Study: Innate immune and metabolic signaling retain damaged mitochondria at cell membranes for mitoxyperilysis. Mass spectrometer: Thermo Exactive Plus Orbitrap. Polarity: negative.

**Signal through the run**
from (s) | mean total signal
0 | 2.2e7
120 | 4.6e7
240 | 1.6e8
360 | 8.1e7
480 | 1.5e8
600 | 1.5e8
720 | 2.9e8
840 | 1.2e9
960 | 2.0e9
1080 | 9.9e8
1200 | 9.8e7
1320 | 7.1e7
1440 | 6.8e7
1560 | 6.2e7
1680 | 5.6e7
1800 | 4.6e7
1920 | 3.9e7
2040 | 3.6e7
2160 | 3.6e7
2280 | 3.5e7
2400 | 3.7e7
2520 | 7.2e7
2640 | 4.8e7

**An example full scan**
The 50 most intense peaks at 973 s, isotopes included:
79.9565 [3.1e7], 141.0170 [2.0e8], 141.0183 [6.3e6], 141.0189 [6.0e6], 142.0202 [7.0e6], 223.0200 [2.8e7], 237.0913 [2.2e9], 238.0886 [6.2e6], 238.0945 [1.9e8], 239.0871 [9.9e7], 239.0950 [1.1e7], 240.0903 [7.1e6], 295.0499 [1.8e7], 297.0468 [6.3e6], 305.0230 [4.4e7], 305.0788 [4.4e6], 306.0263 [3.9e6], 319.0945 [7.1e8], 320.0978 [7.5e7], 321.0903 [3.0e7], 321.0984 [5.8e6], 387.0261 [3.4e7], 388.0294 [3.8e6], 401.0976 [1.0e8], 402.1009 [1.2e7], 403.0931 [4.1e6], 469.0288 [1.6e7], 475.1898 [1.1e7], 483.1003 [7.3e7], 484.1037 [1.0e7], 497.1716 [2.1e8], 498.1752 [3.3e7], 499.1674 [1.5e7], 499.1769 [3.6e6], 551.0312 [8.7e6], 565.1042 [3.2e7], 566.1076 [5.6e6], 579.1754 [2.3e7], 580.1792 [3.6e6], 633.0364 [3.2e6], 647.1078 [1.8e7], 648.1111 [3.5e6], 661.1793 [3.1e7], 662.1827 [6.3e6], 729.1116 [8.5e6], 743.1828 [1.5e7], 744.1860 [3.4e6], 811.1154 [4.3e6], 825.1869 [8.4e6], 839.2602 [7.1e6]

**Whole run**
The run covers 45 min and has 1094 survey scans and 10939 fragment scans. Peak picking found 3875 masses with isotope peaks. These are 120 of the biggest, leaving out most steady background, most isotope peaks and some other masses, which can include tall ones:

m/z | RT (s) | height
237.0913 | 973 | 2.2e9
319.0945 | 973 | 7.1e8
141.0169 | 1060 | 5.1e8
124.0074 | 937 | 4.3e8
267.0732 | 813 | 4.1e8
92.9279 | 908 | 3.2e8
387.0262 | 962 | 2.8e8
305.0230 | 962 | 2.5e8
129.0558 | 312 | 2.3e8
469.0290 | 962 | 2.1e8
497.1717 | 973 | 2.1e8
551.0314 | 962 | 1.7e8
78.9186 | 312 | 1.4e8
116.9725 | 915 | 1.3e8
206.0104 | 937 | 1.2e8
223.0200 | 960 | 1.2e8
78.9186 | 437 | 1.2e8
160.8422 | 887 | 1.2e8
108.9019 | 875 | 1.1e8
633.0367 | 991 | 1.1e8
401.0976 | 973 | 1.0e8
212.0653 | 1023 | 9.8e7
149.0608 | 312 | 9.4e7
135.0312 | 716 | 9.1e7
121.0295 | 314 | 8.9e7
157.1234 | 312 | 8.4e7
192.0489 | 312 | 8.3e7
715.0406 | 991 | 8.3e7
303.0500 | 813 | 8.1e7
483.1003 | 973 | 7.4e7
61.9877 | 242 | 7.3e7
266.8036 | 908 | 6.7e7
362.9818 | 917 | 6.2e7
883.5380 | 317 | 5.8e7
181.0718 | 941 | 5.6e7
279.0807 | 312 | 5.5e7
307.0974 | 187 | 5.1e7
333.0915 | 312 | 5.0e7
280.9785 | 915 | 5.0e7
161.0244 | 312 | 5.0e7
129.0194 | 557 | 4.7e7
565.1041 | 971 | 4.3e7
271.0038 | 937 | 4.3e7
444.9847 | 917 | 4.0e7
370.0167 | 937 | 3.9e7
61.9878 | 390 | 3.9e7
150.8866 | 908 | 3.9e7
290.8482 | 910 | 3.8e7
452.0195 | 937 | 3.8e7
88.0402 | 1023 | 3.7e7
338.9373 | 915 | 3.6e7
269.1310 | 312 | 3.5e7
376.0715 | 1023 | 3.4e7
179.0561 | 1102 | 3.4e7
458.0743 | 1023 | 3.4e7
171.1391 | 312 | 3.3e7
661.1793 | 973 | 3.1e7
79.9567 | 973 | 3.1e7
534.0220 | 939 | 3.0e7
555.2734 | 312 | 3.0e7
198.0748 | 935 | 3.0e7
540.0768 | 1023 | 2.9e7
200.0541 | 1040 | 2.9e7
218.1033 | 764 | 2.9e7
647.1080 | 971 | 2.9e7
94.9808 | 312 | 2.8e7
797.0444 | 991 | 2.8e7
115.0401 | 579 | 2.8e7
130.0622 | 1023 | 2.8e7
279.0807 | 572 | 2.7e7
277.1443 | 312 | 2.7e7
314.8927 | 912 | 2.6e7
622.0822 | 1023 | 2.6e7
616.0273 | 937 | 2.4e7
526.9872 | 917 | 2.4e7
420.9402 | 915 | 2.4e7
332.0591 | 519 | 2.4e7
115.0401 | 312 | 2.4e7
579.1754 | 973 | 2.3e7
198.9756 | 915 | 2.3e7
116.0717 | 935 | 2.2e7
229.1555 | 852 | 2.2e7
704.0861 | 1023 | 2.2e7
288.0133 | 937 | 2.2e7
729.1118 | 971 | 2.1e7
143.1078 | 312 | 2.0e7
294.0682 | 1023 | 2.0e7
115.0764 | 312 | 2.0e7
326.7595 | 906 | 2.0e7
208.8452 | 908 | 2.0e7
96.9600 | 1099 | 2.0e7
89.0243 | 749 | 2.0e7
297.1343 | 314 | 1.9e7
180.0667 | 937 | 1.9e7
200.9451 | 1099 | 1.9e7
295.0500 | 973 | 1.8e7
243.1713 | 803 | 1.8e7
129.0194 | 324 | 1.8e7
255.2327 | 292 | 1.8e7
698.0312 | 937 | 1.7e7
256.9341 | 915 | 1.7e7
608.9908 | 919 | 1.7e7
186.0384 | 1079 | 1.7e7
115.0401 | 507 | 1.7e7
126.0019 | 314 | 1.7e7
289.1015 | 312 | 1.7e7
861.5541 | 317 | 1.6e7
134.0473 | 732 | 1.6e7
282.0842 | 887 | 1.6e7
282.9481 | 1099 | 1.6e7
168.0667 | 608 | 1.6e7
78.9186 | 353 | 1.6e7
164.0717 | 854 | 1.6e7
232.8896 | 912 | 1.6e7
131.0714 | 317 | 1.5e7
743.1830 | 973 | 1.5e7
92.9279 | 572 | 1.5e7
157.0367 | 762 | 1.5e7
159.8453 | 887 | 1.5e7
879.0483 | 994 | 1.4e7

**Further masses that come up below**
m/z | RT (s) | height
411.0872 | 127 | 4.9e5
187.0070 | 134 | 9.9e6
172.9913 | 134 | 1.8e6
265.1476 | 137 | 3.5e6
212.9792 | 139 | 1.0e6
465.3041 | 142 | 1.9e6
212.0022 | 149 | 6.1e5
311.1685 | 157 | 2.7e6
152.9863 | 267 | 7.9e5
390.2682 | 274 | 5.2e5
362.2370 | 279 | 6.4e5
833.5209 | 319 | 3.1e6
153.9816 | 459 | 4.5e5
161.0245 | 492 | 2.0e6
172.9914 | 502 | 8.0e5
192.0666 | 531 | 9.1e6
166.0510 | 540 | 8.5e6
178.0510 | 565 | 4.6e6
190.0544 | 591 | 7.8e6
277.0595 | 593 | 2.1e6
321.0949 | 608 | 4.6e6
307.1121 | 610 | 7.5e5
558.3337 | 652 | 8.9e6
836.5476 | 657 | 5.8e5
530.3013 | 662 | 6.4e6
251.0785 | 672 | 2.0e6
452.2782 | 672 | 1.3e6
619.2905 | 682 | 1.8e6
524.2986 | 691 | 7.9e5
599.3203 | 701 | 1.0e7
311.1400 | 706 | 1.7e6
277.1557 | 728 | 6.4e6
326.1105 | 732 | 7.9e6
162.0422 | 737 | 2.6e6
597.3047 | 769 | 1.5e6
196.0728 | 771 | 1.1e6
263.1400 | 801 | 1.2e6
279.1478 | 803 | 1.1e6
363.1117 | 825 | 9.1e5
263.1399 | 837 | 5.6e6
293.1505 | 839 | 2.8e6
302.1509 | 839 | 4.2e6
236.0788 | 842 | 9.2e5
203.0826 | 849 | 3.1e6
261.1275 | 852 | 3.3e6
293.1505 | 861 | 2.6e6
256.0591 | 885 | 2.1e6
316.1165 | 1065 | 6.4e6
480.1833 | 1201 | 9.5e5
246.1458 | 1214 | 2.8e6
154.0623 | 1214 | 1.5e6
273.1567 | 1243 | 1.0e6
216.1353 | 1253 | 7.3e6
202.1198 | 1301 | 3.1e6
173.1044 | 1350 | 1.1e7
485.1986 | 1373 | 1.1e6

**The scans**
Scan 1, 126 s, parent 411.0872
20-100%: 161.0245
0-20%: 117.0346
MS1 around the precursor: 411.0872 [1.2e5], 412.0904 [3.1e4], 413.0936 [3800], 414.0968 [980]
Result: Tentatively O=c1oc2ccccc2c(O)c1C(c1ccccc1)c1c(O)c2ccccc2oc1=O (C25H16O6, [M-H]-). Likely class: Coumarins and derivatives.
Annotated peaks: 161.0245 = C9H5O3-
Chance of each structure for C25H16O6 [M-H]-: O=c1oc2ccccc2c(O)c1C(c1ccccc1)c1c(O)c2ccccc2oc1=O (0.62) | something else (0.38)

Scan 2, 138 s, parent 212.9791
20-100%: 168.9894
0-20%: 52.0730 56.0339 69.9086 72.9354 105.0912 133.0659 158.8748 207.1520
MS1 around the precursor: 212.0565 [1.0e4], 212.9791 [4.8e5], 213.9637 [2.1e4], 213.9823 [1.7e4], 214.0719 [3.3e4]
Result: Tentatively PFBA, O=C(O)C(F)(F)C(F)(F)C(F)(F)F (C4HF7O2, [M-H]-). Likely class: Alkyl halides.
Annotated peaks: 168.9894 = C3F7-
Chance of each structure for C4HF7O2 [M-H]-: PFBA, O=C(O)C(F)(F)C(F)(F)C(F)(F)F (0.64) | 2,3,3,3-tetrafluoro-2-(trifluoromethyl)propanoic acid, O=C(O)C(F)(C(F)(F)F)C(F)(F)F (0.14) | something else (0.22)

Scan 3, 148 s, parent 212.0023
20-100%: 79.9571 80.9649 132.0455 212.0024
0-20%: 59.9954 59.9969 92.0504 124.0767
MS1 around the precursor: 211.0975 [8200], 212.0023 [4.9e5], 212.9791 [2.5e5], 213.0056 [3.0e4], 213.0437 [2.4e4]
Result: Tentatively Indoxyl sulfate, O=S(=O)(O)Oc1c[nH]c2ccccc12 (C8H7NO4S, [M-H]-). Likely class: Organic sulfuric acids and derivatives.
Annotated peaks: 80.9649 = HO3S- | 132.0455 = C8H6NO- | 212.0024 = C8H6NO4S- precursor
Chance of each structure for C8H7NO4S [M-H]-: Indoxyl sulfate, O=S(=O)(O)Oc1c[nH]c2ccccc12 (0.65) | O=S(=O)(O)Oc1ccc2[nH]ccc2c1 (in silico) (0.03) | something else (0.32)

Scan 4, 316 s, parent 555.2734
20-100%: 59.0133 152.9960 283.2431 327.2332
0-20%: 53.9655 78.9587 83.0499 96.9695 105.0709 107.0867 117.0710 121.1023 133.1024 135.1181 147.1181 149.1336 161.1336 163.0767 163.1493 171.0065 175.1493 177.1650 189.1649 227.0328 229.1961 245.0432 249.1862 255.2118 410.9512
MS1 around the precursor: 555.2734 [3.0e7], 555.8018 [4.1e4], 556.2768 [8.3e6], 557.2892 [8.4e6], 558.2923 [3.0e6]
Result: lysophosphatidylglycerol; LPG 22:6; C28H45O9P; [M-H]-.
Annotated peaks: 59.0133 = C2H3O2- | 78.9587 = O3P- | 121.1023 = C9H13- | 135.1181 = C10H15- | 152.9960 = C3H6O5P- | 171.0065 = C3H8O6P- | 177.1650 = C13H21- | 227.0328 = C6H12O7P- | 229.1961 = C17H25- | 245.0432 = C6H14O8P- | 283.2431 = C21H31- | 327.2332 = C22H31O2-

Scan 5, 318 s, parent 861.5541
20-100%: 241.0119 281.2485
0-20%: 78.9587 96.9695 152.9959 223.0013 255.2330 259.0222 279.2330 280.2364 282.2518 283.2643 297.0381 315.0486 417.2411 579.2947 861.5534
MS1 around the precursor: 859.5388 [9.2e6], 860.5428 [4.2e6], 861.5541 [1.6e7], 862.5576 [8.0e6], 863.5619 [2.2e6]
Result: The fragments point to phosphatidylinositol: PI 18:1_18:1, C45H83O13P, [M-H]-.
Annotated peaks: 78.9587 = O3P- | 96.9695 = H2O4P- | 152.9959 = C3H6O5P- | 223.0013 = C6H8O7P- | 241.0119 = C6H10O8P- | 259.0222 = C6H12O9P- | 279.2330 = C18H31O2- | 281.2485 = C18H33O2- | 283.2643 = C18H35O2- | 297.0381 = C9H14O9P- | 861.5534 = C45H82O13P- precursor

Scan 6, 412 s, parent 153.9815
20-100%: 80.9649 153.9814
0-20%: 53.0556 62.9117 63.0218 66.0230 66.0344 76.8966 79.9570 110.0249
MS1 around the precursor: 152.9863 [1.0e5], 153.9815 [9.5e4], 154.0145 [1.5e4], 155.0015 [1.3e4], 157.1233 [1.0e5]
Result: [M-H]- of C2H5NO5S, probably 2-nitroethanesulfonic acid, O=[N+]([O-])CCS(=O)(=O)O. Likely class: Organic sulfonic acids and derivatives.
Annotated peaks: 80.9649 = HO3S- | 153.9814 = C2H4NO5S- precursor
Chance of each structure for C2H5NO5S [M-H]-: 2-nitroethanesulfonic acid, O=[N+]([O-])CCS(=O)(=O)O (0.78) | something else (0.22)

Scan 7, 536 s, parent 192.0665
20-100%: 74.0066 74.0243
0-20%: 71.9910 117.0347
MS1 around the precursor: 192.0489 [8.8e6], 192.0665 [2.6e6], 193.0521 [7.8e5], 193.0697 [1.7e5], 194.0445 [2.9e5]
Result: [M-H]- of C10H11NO3, probably Phenylacetylglycine, O=C(O)CNC(=O)Cc1ccccc1. Some main peaks are unassigned, so the spectrum may be mixed. The spectrum may be mixed.

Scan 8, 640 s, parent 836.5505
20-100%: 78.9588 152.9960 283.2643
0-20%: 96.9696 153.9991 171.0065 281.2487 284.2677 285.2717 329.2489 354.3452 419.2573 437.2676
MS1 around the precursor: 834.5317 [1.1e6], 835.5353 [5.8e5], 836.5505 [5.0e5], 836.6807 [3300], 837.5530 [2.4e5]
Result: Tentatively the lipid PS 40:5 (C46H80NO10P, [M-H]-).
Annotated peaks: 78.9588 = O3P- | 96.9696 = H2O4P- | 152.9960 = C3H6O5P- | 283.2643 = C18H35O2- | 329.2489 = C22H33O2-

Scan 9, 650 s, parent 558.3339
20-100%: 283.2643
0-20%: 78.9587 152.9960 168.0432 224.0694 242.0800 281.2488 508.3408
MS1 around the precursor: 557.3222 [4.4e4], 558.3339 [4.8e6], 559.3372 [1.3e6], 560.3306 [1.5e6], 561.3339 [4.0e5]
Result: Probably LPC 18:0, C26H54NO7P, as [M+Cl]-.
Annotated peaks: 283.2643 = C18H35O2-

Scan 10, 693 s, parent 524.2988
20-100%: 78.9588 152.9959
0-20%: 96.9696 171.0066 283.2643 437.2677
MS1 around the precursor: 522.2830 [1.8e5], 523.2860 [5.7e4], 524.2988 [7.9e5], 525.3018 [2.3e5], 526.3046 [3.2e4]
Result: [M-H]- of LPS 18:0, C24H48NO9P; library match, given at the level the spectrum supports. Belongs to lysophosphatidylserine.
Annotated peaks: 78.9588 = O3P- | 152.9959 = C3H6O5P- | 171.0066 = C3H8O6P- | 283.2643 = C18H35O2- | 437.2677 = C21H42O7P-

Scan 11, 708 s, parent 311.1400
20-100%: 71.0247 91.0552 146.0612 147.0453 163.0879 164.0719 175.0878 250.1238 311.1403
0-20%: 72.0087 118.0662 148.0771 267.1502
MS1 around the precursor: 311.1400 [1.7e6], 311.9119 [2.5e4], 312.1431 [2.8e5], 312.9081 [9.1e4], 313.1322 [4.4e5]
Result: [M-H]- of C18H20N2O3: Phe-Phe, NC(Cc1ccccc1)C(=O)NC(Cc1ccccc1)C(=O)O, or an isomer much like it.
Annotated peaks: 71.0247 = C2H3N2O- | 91.0552 = C7H7- | 118.0662 = C8H8N- | 146.0612 = C9H8NO- | 147.0453 = C9H7O2- | 163.0879 = C9H11N2O- | 164.0719 = C9H10NO2- | 175.0878 = C10H11N2O- | 250.1238 = C17H16NO- | 311.1403 = C18H19N2O3- precursor

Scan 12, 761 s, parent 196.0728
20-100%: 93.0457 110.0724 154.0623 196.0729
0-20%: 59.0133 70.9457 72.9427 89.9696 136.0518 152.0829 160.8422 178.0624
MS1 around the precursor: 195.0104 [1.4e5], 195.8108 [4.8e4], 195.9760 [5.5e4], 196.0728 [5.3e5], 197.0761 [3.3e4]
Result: [M-H]- of C8H11N3O3. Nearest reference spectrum N-Acetylhistidine, CC(=O)NC(Cc1cnc[nH]1)C(=O)O; the fit is partial, so an isomer is as likely.
Annotated peaks: 59.0133 = C2H3O2- | 93.0457 = C5H5N2- | 110.0724 = C5H8N3- | 136.0518 = C6H6N3O- | 152.0829 = C7H10N3O- | 154.0623 = C6H8N3O2- | 178.0624 = C8H8N3O2- | 196.0729 = C8H10N3O3- precursor

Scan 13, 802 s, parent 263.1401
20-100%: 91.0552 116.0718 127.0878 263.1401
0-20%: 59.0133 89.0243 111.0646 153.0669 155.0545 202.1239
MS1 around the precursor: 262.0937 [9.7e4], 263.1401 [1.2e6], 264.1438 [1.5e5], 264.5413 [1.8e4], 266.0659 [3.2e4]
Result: Likely Phenylalanylvaline, CC(C)C(NC(=O)C(N)Cc1ccccc1)C(=O)O or a close isomer (C14H20N2O3, [M-H]-).
Annotated peaks: 59.0133 = C2H3O2- | 91.0552 = C7H7- | 116.0718 = C5H10NO2- | 127.0878 = C6H11N2O- | 202.1239 = C13H16NO- | 263.1401 = C14H19N2O3- precursor

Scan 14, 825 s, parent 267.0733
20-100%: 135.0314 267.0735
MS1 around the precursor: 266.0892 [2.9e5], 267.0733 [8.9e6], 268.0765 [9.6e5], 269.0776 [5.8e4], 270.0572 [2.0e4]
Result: [M-H]- of C10H12N4O5, probably Inosine, O=c1nc[nH]c2c1ncn2C1OC(CO)C(O)C1O. This scan alone may not settle the call.
Annotated peaks: 135.0314 = C5H3N4O- (*n1cnc2c(=O)nc[nH]c21) | 267.0735 = C10H11N4O5- precursor
Chance of each structure for C10H12N4O5 [M-H]-: Inosine, O=c1nc[nH]c2c1ncn2C1OC(CO)C(O)C1O (0.74) | Allopurinol riboside, OCC1OC(n2ncc3c(O)ncnc32)C(O)C1O (0.05) | something else (0.21)

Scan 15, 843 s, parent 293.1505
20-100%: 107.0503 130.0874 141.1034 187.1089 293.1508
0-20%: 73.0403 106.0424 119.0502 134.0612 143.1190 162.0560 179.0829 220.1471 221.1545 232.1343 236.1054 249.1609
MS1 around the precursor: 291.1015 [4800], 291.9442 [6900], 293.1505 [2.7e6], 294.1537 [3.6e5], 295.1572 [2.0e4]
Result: Tentatively H-Tyr-Leu-OH, CC(C)CC(NC(=O)C(N)Cc1ccc(O)cc1)C(=O)O or a related isomer (C15H22N2O4, [M-H]-). Likely class: Carboxylic acids and derivatives.
Annotated peaks: 107.0503 = C7H7O- | 130.0874 = C6H12NO2- | 134.0612 = C8H8NO- | 141.1034 = C7H13N2O- | 143.1190 = C7H15N2O- | 187.1089 = C8H15N2O3- | 232.1343 = C14H18NO2- | 249.1609 = C14H21N2O2- | 293.1508 = C15H21N2O4- precursor

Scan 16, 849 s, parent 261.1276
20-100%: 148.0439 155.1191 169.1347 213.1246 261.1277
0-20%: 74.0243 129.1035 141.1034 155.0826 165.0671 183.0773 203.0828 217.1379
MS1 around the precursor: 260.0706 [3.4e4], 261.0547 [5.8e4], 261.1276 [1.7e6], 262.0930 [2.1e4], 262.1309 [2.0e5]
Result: Tentatively Leu-met, CSCCC(NC(=O)C(N)CC(C)C)C(=O)O or a related isomer (C11H22N2O3S, [M-H]-).
Annotated peaks: 148.0439 = C5H10NO2S- | 155.1191 = C8H15N2O- | 169.1347 = C9H17N2O- | 213.1246 = C10H17N2O3- | 217.1379 = C10H21N2OS- | 261.1277 = C11H21N2O3S- precursor
Chance of each structure for C11H22N2O3S [M-H]-: H-Ile-Met-OH, CCC(C)C(N)C(=O)NC(CCSC)C(=O)O (0.18) | Leu-met, CSCCC(NC(=O)C(N)CC(C)C)C(=O)O (0.18) | something else (0.64)

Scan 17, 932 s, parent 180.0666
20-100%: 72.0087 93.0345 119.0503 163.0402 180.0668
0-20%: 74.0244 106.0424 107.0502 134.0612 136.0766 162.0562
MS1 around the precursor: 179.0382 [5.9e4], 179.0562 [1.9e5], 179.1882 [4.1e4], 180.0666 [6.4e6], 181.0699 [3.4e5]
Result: C9H11NO3, seen as [M-H]-. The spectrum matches Tyrosine, NC(Cc1ccc(O)cc1)C(=O)O (MSI level 2).
Annotated peaks: 72.0087 = C2H2NO2- | 74.0244 = C2H4NO2- glycinate | 93.0345 = C6H5O- (*c1ccc(O)cc1) | 107.0502 = C7H7O- (*Cc1ccc(O)cc1) | 119.0503 = C8H7O- | 134.0612 = C8H8NO- | 136.0766 = C8H10NO- | 162.0562 = C9H8NO2- | 163.0402 = C9H7O3- | 180.0668 = C9H10NO3- precursor

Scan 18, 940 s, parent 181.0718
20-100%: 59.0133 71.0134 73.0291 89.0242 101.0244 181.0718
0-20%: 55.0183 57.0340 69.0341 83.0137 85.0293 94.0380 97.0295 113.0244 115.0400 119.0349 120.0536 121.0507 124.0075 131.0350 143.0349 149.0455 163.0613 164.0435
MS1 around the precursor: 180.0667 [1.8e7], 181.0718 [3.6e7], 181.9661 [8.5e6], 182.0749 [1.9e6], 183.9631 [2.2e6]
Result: [M-H]- of C6H14O6. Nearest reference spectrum Mannitol, OC(CO)C(O)C(O)C(O)CO; the fit is partial, so an isomer is as likely.
Annotated peaks: 55.0183 = C3H3O- | 57.0340 = C3H5O- | 59.0133 = C2H3O2- | 69.0341 = C4H5O- | 71.0134 = C3H3O2- | 73.0291 = C3H5O2- | 83.0137 = C4H3O2- | 85.0293 = C4H5O2- | 89.0242 = C3H5O3- | 97.0295 = C5H5O2- | 101.0244 = C4H5O3- | 113.0244 = C5H5O3- | 115.0400 = C5H7O3- | 119.0349 = C4H7O4- | 131.0350 = C5H7O4- | 149.0455 = C5H9O5- | 163.0613 = C6H11O5- | 181.0718 = C6H13O6- precursor

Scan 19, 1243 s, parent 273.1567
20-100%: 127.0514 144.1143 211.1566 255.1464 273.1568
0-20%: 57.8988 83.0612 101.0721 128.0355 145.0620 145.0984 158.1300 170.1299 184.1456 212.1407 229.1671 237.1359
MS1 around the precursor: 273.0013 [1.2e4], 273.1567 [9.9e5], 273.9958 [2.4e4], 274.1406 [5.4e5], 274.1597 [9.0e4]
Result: Tentatively Lys-Gln, NCCCCC(N)C(=O)NC(CCC(N)=O)C(=O)O or a related isomer (C11H22N4O4, [M-H]-). Likely class: Carboxylic acids and derivatives.
Annotated peaks: 127.0514 = C5H7N2O2- | 128.0355 = C5H6NO3- | 144.1143 = C6H14N3O- | 145.0620 = C5H9N2O3- | 145.0984 = C6H13N2O2- | 158.1300 = C7H16N3O- | 211.1566 = C10H19N4O- | 212.1407 = C10H18N3O2- | 229.1671 = C10H21N4O2- | 237.1359 = C11H17N4O2- | 255.1464 = C11H19N4O3- | 273.1568 = C11H21N4O4- precursor

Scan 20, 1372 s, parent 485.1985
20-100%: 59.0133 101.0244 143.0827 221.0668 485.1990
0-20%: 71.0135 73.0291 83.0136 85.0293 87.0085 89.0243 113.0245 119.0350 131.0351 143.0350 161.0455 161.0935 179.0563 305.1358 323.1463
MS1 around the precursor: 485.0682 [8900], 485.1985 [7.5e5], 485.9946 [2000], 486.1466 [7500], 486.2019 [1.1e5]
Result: Tentatively Glucosylgalactosyl hydroxylysine, NCC(CCC(N)C(=O)O)OC1OC(CO)C(O)C(O)C1OC1OC(CO)C(O)C(O)C1O or a related isomer (C18H34N2O13, [M-H]-).
Annotated peaks: 59.0133 = C2H3O2- | 71.0135 = C3H3O2- | 73.0291 = C3H5O2- | 89.0243 = C3H5O3- | 101.0244 = C4H5O3- | 113.0245 = C5H5O3- | 119.0350 = C4H7O4- | 131.0351 = C5H7O4- | 143.0827 = C6H11N2O2- | 179.0563 = C6H11O6- | 221.0668 = C8H13O7- | 305.1358 = C12H21N2O7- | 323.1463 = C12H23N2O8- | 485.1990 = C18H33N2O13- precursor
Chance of each structure for C18H34N2O13 [M-H]-: Glucosylgalactosyl hydroxylysine, NCC(CCC(N)C(=O)O)OC1OC(CO)C(O)C(O)C1OC1OC(CO)C(O)C(O)C1O (0.35) | 3''-deamino-3''-hydroxykanamycin X, NC1CC(N)C(OC2OC(CO)C(O)C(O)C2O)C(O)C1OC1OC(CO)C(O)C(O)C1O (0.07) | something else (0.58)

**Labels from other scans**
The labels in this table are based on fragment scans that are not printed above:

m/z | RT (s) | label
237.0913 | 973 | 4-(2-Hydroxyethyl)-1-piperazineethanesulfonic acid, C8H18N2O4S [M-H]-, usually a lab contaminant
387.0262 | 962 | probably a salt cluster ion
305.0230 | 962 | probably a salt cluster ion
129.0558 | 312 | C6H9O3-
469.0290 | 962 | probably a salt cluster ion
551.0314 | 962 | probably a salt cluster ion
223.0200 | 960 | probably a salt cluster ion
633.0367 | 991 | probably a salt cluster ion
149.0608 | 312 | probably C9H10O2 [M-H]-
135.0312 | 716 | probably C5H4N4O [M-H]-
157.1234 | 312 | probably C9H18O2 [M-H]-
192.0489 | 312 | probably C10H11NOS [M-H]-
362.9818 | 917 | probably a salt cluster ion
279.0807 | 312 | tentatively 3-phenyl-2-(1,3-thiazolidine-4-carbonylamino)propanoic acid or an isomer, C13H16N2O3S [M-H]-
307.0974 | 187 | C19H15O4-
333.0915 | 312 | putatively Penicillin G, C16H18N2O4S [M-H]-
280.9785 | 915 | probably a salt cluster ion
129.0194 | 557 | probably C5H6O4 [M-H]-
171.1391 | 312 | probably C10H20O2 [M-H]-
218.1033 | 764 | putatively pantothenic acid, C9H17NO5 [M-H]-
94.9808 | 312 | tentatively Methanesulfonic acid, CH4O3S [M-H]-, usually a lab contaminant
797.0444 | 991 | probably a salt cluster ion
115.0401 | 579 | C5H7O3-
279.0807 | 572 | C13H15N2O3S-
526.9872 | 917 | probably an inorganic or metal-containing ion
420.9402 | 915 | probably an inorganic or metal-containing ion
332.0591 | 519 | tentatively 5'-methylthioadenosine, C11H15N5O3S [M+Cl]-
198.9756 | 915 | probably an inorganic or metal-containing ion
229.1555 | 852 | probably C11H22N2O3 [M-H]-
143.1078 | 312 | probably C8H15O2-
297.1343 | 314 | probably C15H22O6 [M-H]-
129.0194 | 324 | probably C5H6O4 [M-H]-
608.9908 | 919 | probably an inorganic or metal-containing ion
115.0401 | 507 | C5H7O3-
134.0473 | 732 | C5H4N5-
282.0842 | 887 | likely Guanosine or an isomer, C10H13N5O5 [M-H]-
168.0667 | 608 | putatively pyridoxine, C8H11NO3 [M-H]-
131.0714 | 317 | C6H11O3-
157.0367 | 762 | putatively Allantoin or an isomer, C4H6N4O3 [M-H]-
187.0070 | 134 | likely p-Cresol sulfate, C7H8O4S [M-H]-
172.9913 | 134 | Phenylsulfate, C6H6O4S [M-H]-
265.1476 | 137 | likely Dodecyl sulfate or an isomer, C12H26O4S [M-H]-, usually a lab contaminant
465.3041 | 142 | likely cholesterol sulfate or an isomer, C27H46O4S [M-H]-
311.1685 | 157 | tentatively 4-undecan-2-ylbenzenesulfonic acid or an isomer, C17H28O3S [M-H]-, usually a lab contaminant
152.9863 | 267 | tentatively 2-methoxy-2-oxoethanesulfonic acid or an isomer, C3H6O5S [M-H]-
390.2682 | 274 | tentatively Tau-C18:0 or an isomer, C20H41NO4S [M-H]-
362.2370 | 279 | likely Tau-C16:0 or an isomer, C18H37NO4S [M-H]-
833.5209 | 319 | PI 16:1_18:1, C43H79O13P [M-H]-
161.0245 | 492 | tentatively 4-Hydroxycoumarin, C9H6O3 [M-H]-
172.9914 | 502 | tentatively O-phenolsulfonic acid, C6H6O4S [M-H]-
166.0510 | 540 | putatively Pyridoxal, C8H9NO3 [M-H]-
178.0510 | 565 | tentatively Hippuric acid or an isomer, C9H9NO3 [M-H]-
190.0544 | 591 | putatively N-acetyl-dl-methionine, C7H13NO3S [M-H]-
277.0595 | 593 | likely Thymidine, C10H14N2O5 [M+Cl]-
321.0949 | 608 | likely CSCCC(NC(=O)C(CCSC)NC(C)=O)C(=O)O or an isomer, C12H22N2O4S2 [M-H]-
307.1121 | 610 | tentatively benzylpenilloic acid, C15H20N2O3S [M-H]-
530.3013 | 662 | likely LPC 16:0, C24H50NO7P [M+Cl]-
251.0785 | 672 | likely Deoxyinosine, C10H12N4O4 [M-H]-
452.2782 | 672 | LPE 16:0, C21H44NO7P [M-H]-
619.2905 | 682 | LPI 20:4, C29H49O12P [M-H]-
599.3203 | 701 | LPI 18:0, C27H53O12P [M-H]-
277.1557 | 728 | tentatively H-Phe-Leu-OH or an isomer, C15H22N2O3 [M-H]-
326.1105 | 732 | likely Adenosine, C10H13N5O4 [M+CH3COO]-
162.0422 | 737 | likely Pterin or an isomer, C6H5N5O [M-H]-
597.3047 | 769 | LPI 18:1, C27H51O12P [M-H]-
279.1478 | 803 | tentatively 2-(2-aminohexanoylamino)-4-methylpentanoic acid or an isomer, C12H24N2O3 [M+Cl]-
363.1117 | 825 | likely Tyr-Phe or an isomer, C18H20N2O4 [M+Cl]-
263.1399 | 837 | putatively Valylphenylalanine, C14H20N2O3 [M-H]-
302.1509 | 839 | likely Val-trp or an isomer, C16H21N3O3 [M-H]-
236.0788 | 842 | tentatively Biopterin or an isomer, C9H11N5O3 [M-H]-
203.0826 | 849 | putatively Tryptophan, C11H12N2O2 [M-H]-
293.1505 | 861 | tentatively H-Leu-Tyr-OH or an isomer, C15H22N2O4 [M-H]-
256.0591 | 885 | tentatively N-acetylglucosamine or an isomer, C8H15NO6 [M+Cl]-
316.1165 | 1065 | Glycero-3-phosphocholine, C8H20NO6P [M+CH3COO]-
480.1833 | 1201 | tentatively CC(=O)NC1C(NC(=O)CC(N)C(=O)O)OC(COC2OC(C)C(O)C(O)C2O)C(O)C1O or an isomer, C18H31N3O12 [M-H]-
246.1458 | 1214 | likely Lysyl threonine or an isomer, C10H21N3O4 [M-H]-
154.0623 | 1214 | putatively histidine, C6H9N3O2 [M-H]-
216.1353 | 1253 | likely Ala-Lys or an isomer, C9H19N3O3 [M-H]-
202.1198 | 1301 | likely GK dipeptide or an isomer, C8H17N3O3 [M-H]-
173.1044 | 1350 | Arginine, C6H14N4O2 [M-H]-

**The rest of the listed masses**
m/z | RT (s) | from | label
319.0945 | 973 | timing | probably [M-H+CH3COONa]- of the molecule that gives 237.0913 (C8H18N2O4S), usually a lab contaminant
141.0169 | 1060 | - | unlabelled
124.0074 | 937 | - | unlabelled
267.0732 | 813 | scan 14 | likely Inosine, C10H12N4O5 [M-H]-
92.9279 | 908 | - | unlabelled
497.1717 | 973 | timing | probably [2M+Na-2H]- of the molecule that gives 237.0913 (C8H18N2O4S), usually a lab contaminant
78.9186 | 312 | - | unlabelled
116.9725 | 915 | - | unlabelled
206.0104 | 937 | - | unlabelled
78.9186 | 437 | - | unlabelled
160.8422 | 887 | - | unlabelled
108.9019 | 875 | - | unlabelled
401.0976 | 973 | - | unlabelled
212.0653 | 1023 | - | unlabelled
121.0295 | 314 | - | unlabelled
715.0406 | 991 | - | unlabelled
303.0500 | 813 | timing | probably [M+Cl]- of the molecule that gives 267.0732 (likely Inosine)
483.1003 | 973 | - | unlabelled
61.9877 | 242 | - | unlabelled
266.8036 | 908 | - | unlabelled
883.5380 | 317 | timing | probably [M+Na-2H]- of the molecule that gives 861.5541 (PI 18:1_18:1)
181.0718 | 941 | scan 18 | tentatively Mannitol or an isomer, C6H14O6 [M-H]-
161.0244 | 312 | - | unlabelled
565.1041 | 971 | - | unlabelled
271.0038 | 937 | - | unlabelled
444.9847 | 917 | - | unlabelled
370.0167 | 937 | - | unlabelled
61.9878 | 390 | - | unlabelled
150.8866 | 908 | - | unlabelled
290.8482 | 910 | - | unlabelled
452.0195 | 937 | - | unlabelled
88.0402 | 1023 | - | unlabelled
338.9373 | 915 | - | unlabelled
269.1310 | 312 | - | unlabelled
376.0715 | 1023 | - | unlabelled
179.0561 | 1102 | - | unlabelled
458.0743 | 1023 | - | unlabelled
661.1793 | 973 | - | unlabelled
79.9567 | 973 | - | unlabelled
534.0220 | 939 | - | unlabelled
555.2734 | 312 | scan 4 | LPG 22:6, C28H45O9P [M-H]-
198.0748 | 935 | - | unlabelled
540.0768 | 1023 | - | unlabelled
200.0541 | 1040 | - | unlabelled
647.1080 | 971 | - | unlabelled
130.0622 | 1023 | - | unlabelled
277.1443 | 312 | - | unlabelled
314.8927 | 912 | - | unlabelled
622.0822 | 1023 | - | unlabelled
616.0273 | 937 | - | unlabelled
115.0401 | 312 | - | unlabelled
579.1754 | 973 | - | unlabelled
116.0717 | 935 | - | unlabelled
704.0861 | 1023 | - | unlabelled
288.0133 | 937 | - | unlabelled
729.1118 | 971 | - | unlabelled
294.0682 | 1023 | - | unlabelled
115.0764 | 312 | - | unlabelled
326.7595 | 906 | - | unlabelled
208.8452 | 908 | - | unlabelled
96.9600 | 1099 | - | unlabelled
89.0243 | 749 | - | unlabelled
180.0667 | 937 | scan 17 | putatively Tyrosine, C9H11NO3 [M-H]-
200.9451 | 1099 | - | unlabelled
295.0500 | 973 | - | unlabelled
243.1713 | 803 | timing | probably [M-H]- of the molecule that gives 279.1478 (C12H24N2O3)
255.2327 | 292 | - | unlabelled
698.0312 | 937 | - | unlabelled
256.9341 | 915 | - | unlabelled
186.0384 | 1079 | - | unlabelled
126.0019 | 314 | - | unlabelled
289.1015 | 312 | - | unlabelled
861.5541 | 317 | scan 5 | PI 18:1_18:1, C45H83O13P [M-H]-
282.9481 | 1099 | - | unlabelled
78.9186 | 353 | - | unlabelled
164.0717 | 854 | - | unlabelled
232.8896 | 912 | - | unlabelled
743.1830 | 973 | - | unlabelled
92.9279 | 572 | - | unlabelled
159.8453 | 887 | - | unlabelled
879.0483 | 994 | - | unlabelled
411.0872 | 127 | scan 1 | tentatively O=c1oc2ccccc2c(O)c1C(c1ccccc1)c1c(O)c2ccccc2oc1=O, C25H16O6 [M-H]-
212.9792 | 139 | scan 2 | tentatively PFBA, C4HF7O2 [M-H]-, usually a lab contaminant
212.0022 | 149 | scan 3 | tentatively Indoxyl sulfate, C8H7NO4S [M-H]-
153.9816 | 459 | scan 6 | likely 2-nitroethanesulfonic acid, C2H5NO5S [M-H]-
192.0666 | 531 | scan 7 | likely Phenylacetylglycine, C10H11NO3 [M-H]- (the spectrum may be mixed)
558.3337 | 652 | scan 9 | likely LPC 18:0, C26H54NO7P [M+Cl]-
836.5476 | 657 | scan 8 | tentatively PS 40:5, C46H80NO10P [M-H]-
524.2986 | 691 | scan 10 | putatively LPS 18:0, C24H48NO9P [M-H]-
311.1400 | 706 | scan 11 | Phe-Phe or an isomer, C18H20N2O3 [M-H]-
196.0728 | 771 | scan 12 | tentatively N-Acetylhistidine or an isomer, C8H11N3O3 [M-H]-
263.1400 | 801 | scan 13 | likely Phenylalanylvaline or an isomer, C14H20N2O3 [M-H]-
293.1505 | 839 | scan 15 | tentatively H-Tyr-Leu-OH or an isomer, C15H22N2O4 [M-H]-
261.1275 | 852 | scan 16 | tentatively Leu-met or an isomer, C11H22N2O3S [M-H]-
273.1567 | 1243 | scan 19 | tentatively Lys-Gln or an isomer, C11H22N4O4 [M-H]-
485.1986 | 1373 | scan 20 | tentatively Glucosylgalactosyl hydroxylysine or an isomer, C18H34N2O13 [M-H]-

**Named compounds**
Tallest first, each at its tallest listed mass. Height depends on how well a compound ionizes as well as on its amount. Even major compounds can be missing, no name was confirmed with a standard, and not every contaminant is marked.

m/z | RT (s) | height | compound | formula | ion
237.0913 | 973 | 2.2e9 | 4-(2-Hydroxyethyl)-1-piperazineethanesulfonic acid, usually a lab contaminant | C8H18N2O4S | [M-H]-
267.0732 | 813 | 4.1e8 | likely Inosine | C10H12N4O5 | [M-H]-
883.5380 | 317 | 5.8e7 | PI 18:1_18:1 | C45H83O13P | probably [M+Na-2H]-
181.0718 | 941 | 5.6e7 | tentatively Mannitol or an isomer | C6H14O6 | [M-H]-
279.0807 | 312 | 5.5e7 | tentatively 3-phenyl-2-(1,3-thiazolidine-4-carbonylamino)propanoic acid or an isomer | C13H16N2O3S | [M-H]-
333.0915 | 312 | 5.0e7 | putatively Penicillin G | C16H18N2O4S | [M-H]-
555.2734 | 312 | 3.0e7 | LPG 22:6 | C28H45O9P | [M-H]-
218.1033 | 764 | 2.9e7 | putatively pantothenic acid | C9H17NO5 | [M-H]-
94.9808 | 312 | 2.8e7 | tentatively Methanesulfonic acid, usually a lab contaminant | CH4O3S | [M-H]-
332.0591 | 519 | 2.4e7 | tentatively 5'-methylthioadenosine | C11H15N5O3S | [M+Cl]-
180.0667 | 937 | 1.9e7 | putatively Tyrosine | C9H11NO3 | [M-H]-
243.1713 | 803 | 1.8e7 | tentatively 2-(2-aminohexanoylamino)-4-methylpentanoic acid or an isomer | C12H24N2O3 | probably [M-H]-
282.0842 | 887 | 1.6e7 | likely Guanosine or an isomer | C10H13N5O5 | [M-H]-
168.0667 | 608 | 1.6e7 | putatively pyridoxine | C8H11NO3 | [M-H]-
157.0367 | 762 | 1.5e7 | putatively Allantoin or an isomer | C4H6N4O3 | [M-H]-
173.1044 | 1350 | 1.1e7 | Arginine | C6H14N4O2 | [M-H]-
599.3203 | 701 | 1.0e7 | LPI 18:0 | C27H53O12P | [M-H]-
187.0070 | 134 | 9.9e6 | likely p-Cresol sulfate | C7H8O4S | [M-H]-
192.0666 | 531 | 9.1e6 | likely Phenylacetylglycine (the spectrum may be mixed) | C10H11NO3 | [M-H]-
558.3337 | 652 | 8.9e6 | likely LPC 18:0 | C26H54NO7P | [M+Cl]-
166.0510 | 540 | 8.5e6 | putatively Pyridoxal | C8H9NO3 | [M-H]-
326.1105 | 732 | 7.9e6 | likely Adenosine | C10H13N5O4 | [M+CH3COO]-
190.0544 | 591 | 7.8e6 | putatively N-acetyl-dl-methionine | C7H13NO3S | [M-H]-
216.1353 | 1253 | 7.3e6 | likely Ala-Lys or an isomer | C9H19N3O3 | [M-H]-
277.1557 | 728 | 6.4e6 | tentatively H-Phe-Leu-OH or an isomer | C15H22N2O3 | [M-H]-
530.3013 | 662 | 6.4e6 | likely LPC 16:0 | C24H50NO7P | [M+Cl]-
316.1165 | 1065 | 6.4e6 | Glycero-3-phosphocholine | C8H20NO6P | [M+CH3COO]-
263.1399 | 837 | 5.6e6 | putatively Valylphenylalanine | C14H20N2O3 | [M-H]-
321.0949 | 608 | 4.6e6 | likely CSCCC(NC(=O)C(CCSC)NC(C)=O)C(=O)O or an isomer | C12H22N2O4S2 | [M-H]-
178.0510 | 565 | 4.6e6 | tentatively Hippuric acid or an isomer | C9H9NO3 | [M-H]-
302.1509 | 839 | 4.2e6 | likely Val-trp or an isomer | C16H21N3O3 | [M-H]-
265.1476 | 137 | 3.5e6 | likely Dodecyl sulfate or an isomer, usually a lab contaminant | C12H26O4S | [M-H]-
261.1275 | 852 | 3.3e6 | tentatively Leu-met or an isomer | C11H22N2O3S | [M-H]-
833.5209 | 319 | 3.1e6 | PI 16:1_18:1 | C43H79O13P | [M-H]-
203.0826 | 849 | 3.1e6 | putatively Tryptophan | C11H12N2O2 | [M-H]-
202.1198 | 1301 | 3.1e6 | likely GK dipeptide or an isomer | C8H17N3O3 | [M-H]-
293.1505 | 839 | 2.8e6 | tentatively H-Tyr-Leu-OH or an isomer | C15H22N2O4 | [M-H]-
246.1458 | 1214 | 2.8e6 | likely Lysyl threonine or an isomer | C10H21N3O4 | [M-H]-
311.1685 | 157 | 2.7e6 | tentatively 4-undecan-2-ylbenzenesulfonic acid or an isomer, usually a lab contaminant | C17H28O3S | [M-H]-
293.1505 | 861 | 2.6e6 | tentatively H-Leu-Tyr-OH or an isomer | C15H22N2O4 | [M-H]-
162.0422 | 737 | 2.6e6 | likely Pterin or an isomer | C6H5N5O | [M-H]-
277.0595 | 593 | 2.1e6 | likely Thymidine | C10H14N2O5 | [M+Cl]-
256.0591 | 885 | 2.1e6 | tentatively N-acetylglucosamine or an isomer | C8H15NO6 | [M+Cl]-
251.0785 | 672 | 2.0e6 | likely Deoxyinosine | C10H12N4O4 | [M-H]-
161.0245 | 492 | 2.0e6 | tentatively 4-Hydroxycoumarin | C9H6O3 | [M-H]-
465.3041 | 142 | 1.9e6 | likely cholesterol sulfate or an isomer | C27H46O4S | [M-H]-
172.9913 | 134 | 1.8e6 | Phenylsulfate | C6H6O4S | [M-H]-
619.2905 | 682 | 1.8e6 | LPI 20:4 | C29H49O12P | [M-H]-
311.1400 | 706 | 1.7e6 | Phe-Phe or an isomer | C18H20N2O3 | [M-H]-
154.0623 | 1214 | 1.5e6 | putatively histidine | C6H9N3O2 | [M-H]-
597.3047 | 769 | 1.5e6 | LPI 18:1 | C27H51O12P | [M-H]-
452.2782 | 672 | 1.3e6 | LPE 16:0 | C21H44NO7P | [M-H]-
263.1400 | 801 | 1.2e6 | likely Phenylalanylvaline or an isomer | C14H20N2O3 | [M-H]-
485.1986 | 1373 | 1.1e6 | tentatively Glucosylgalactosyl hydroxylysine or an isomer | C18H34N2O13 | [M-H]-
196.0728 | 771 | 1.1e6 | tentatively N-Acetylhistidine or an isomer | C8H11N3O3 | [M-H]-
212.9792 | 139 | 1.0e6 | tentatively PFBA, usually a lab contaminant | C4HF7O2 | [M-H]-
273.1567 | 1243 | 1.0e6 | tentatively Lys-Gln or an isomer | C11H22N4O4 | [M-H]-
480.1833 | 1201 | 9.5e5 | tentatively CC(=O)NC1C(NC(=O)CC(N)C(=O)O)OC(COC2OC(C)C(O)C(O)C2O)C(O)C1O or an isomer | C18H31N3O12 | [M-H]-
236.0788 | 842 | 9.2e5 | tentatively Biopterin or an isomer | C9H11N5O3 | [M-H]-
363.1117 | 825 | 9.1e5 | likely Tyr-Phe or an isomer | C18H20N2O4 | [M+Cl]-
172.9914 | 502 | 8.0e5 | tentatively O-phenolsulfonic acid | C6H6O4S | [M-H]-
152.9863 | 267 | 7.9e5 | tentatively 2-methoxy-2-oxoethanesulfonic acid or an isomer | C3H6O5S | [M-H]-
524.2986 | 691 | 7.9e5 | putatively LPS 18:0 | C24H48NO9P | [M-H]-
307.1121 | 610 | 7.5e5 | tentatively benzylpenilloic acid | C15H20N2O3S | [M-H]-
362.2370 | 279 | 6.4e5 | likely Tau-C16:0 or an isomer | C18H37NO4S | [M-H]-
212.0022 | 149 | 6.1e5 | tentatively Indoxyl sulfate | C8H7NO4S | [M-H]-
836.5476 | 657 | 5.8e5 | tentatively PS 40:5 | C46H80NO10P | [M-H]-
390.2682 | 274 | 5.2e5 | tentatively Tau-C18:0 or an isomer | C20H41NO4S | [M-H]-
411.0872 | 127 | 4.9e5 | tentatively O=c1oc2ccccc2c(O)c1C(c1ccccc1)c1c(O)c2ccccc2oc1=O | C25H16O6 | [M-H]-
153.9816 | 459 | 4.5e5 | likely 2-nitroethanesulfonic acid | C2H5NO5S | [M-H]-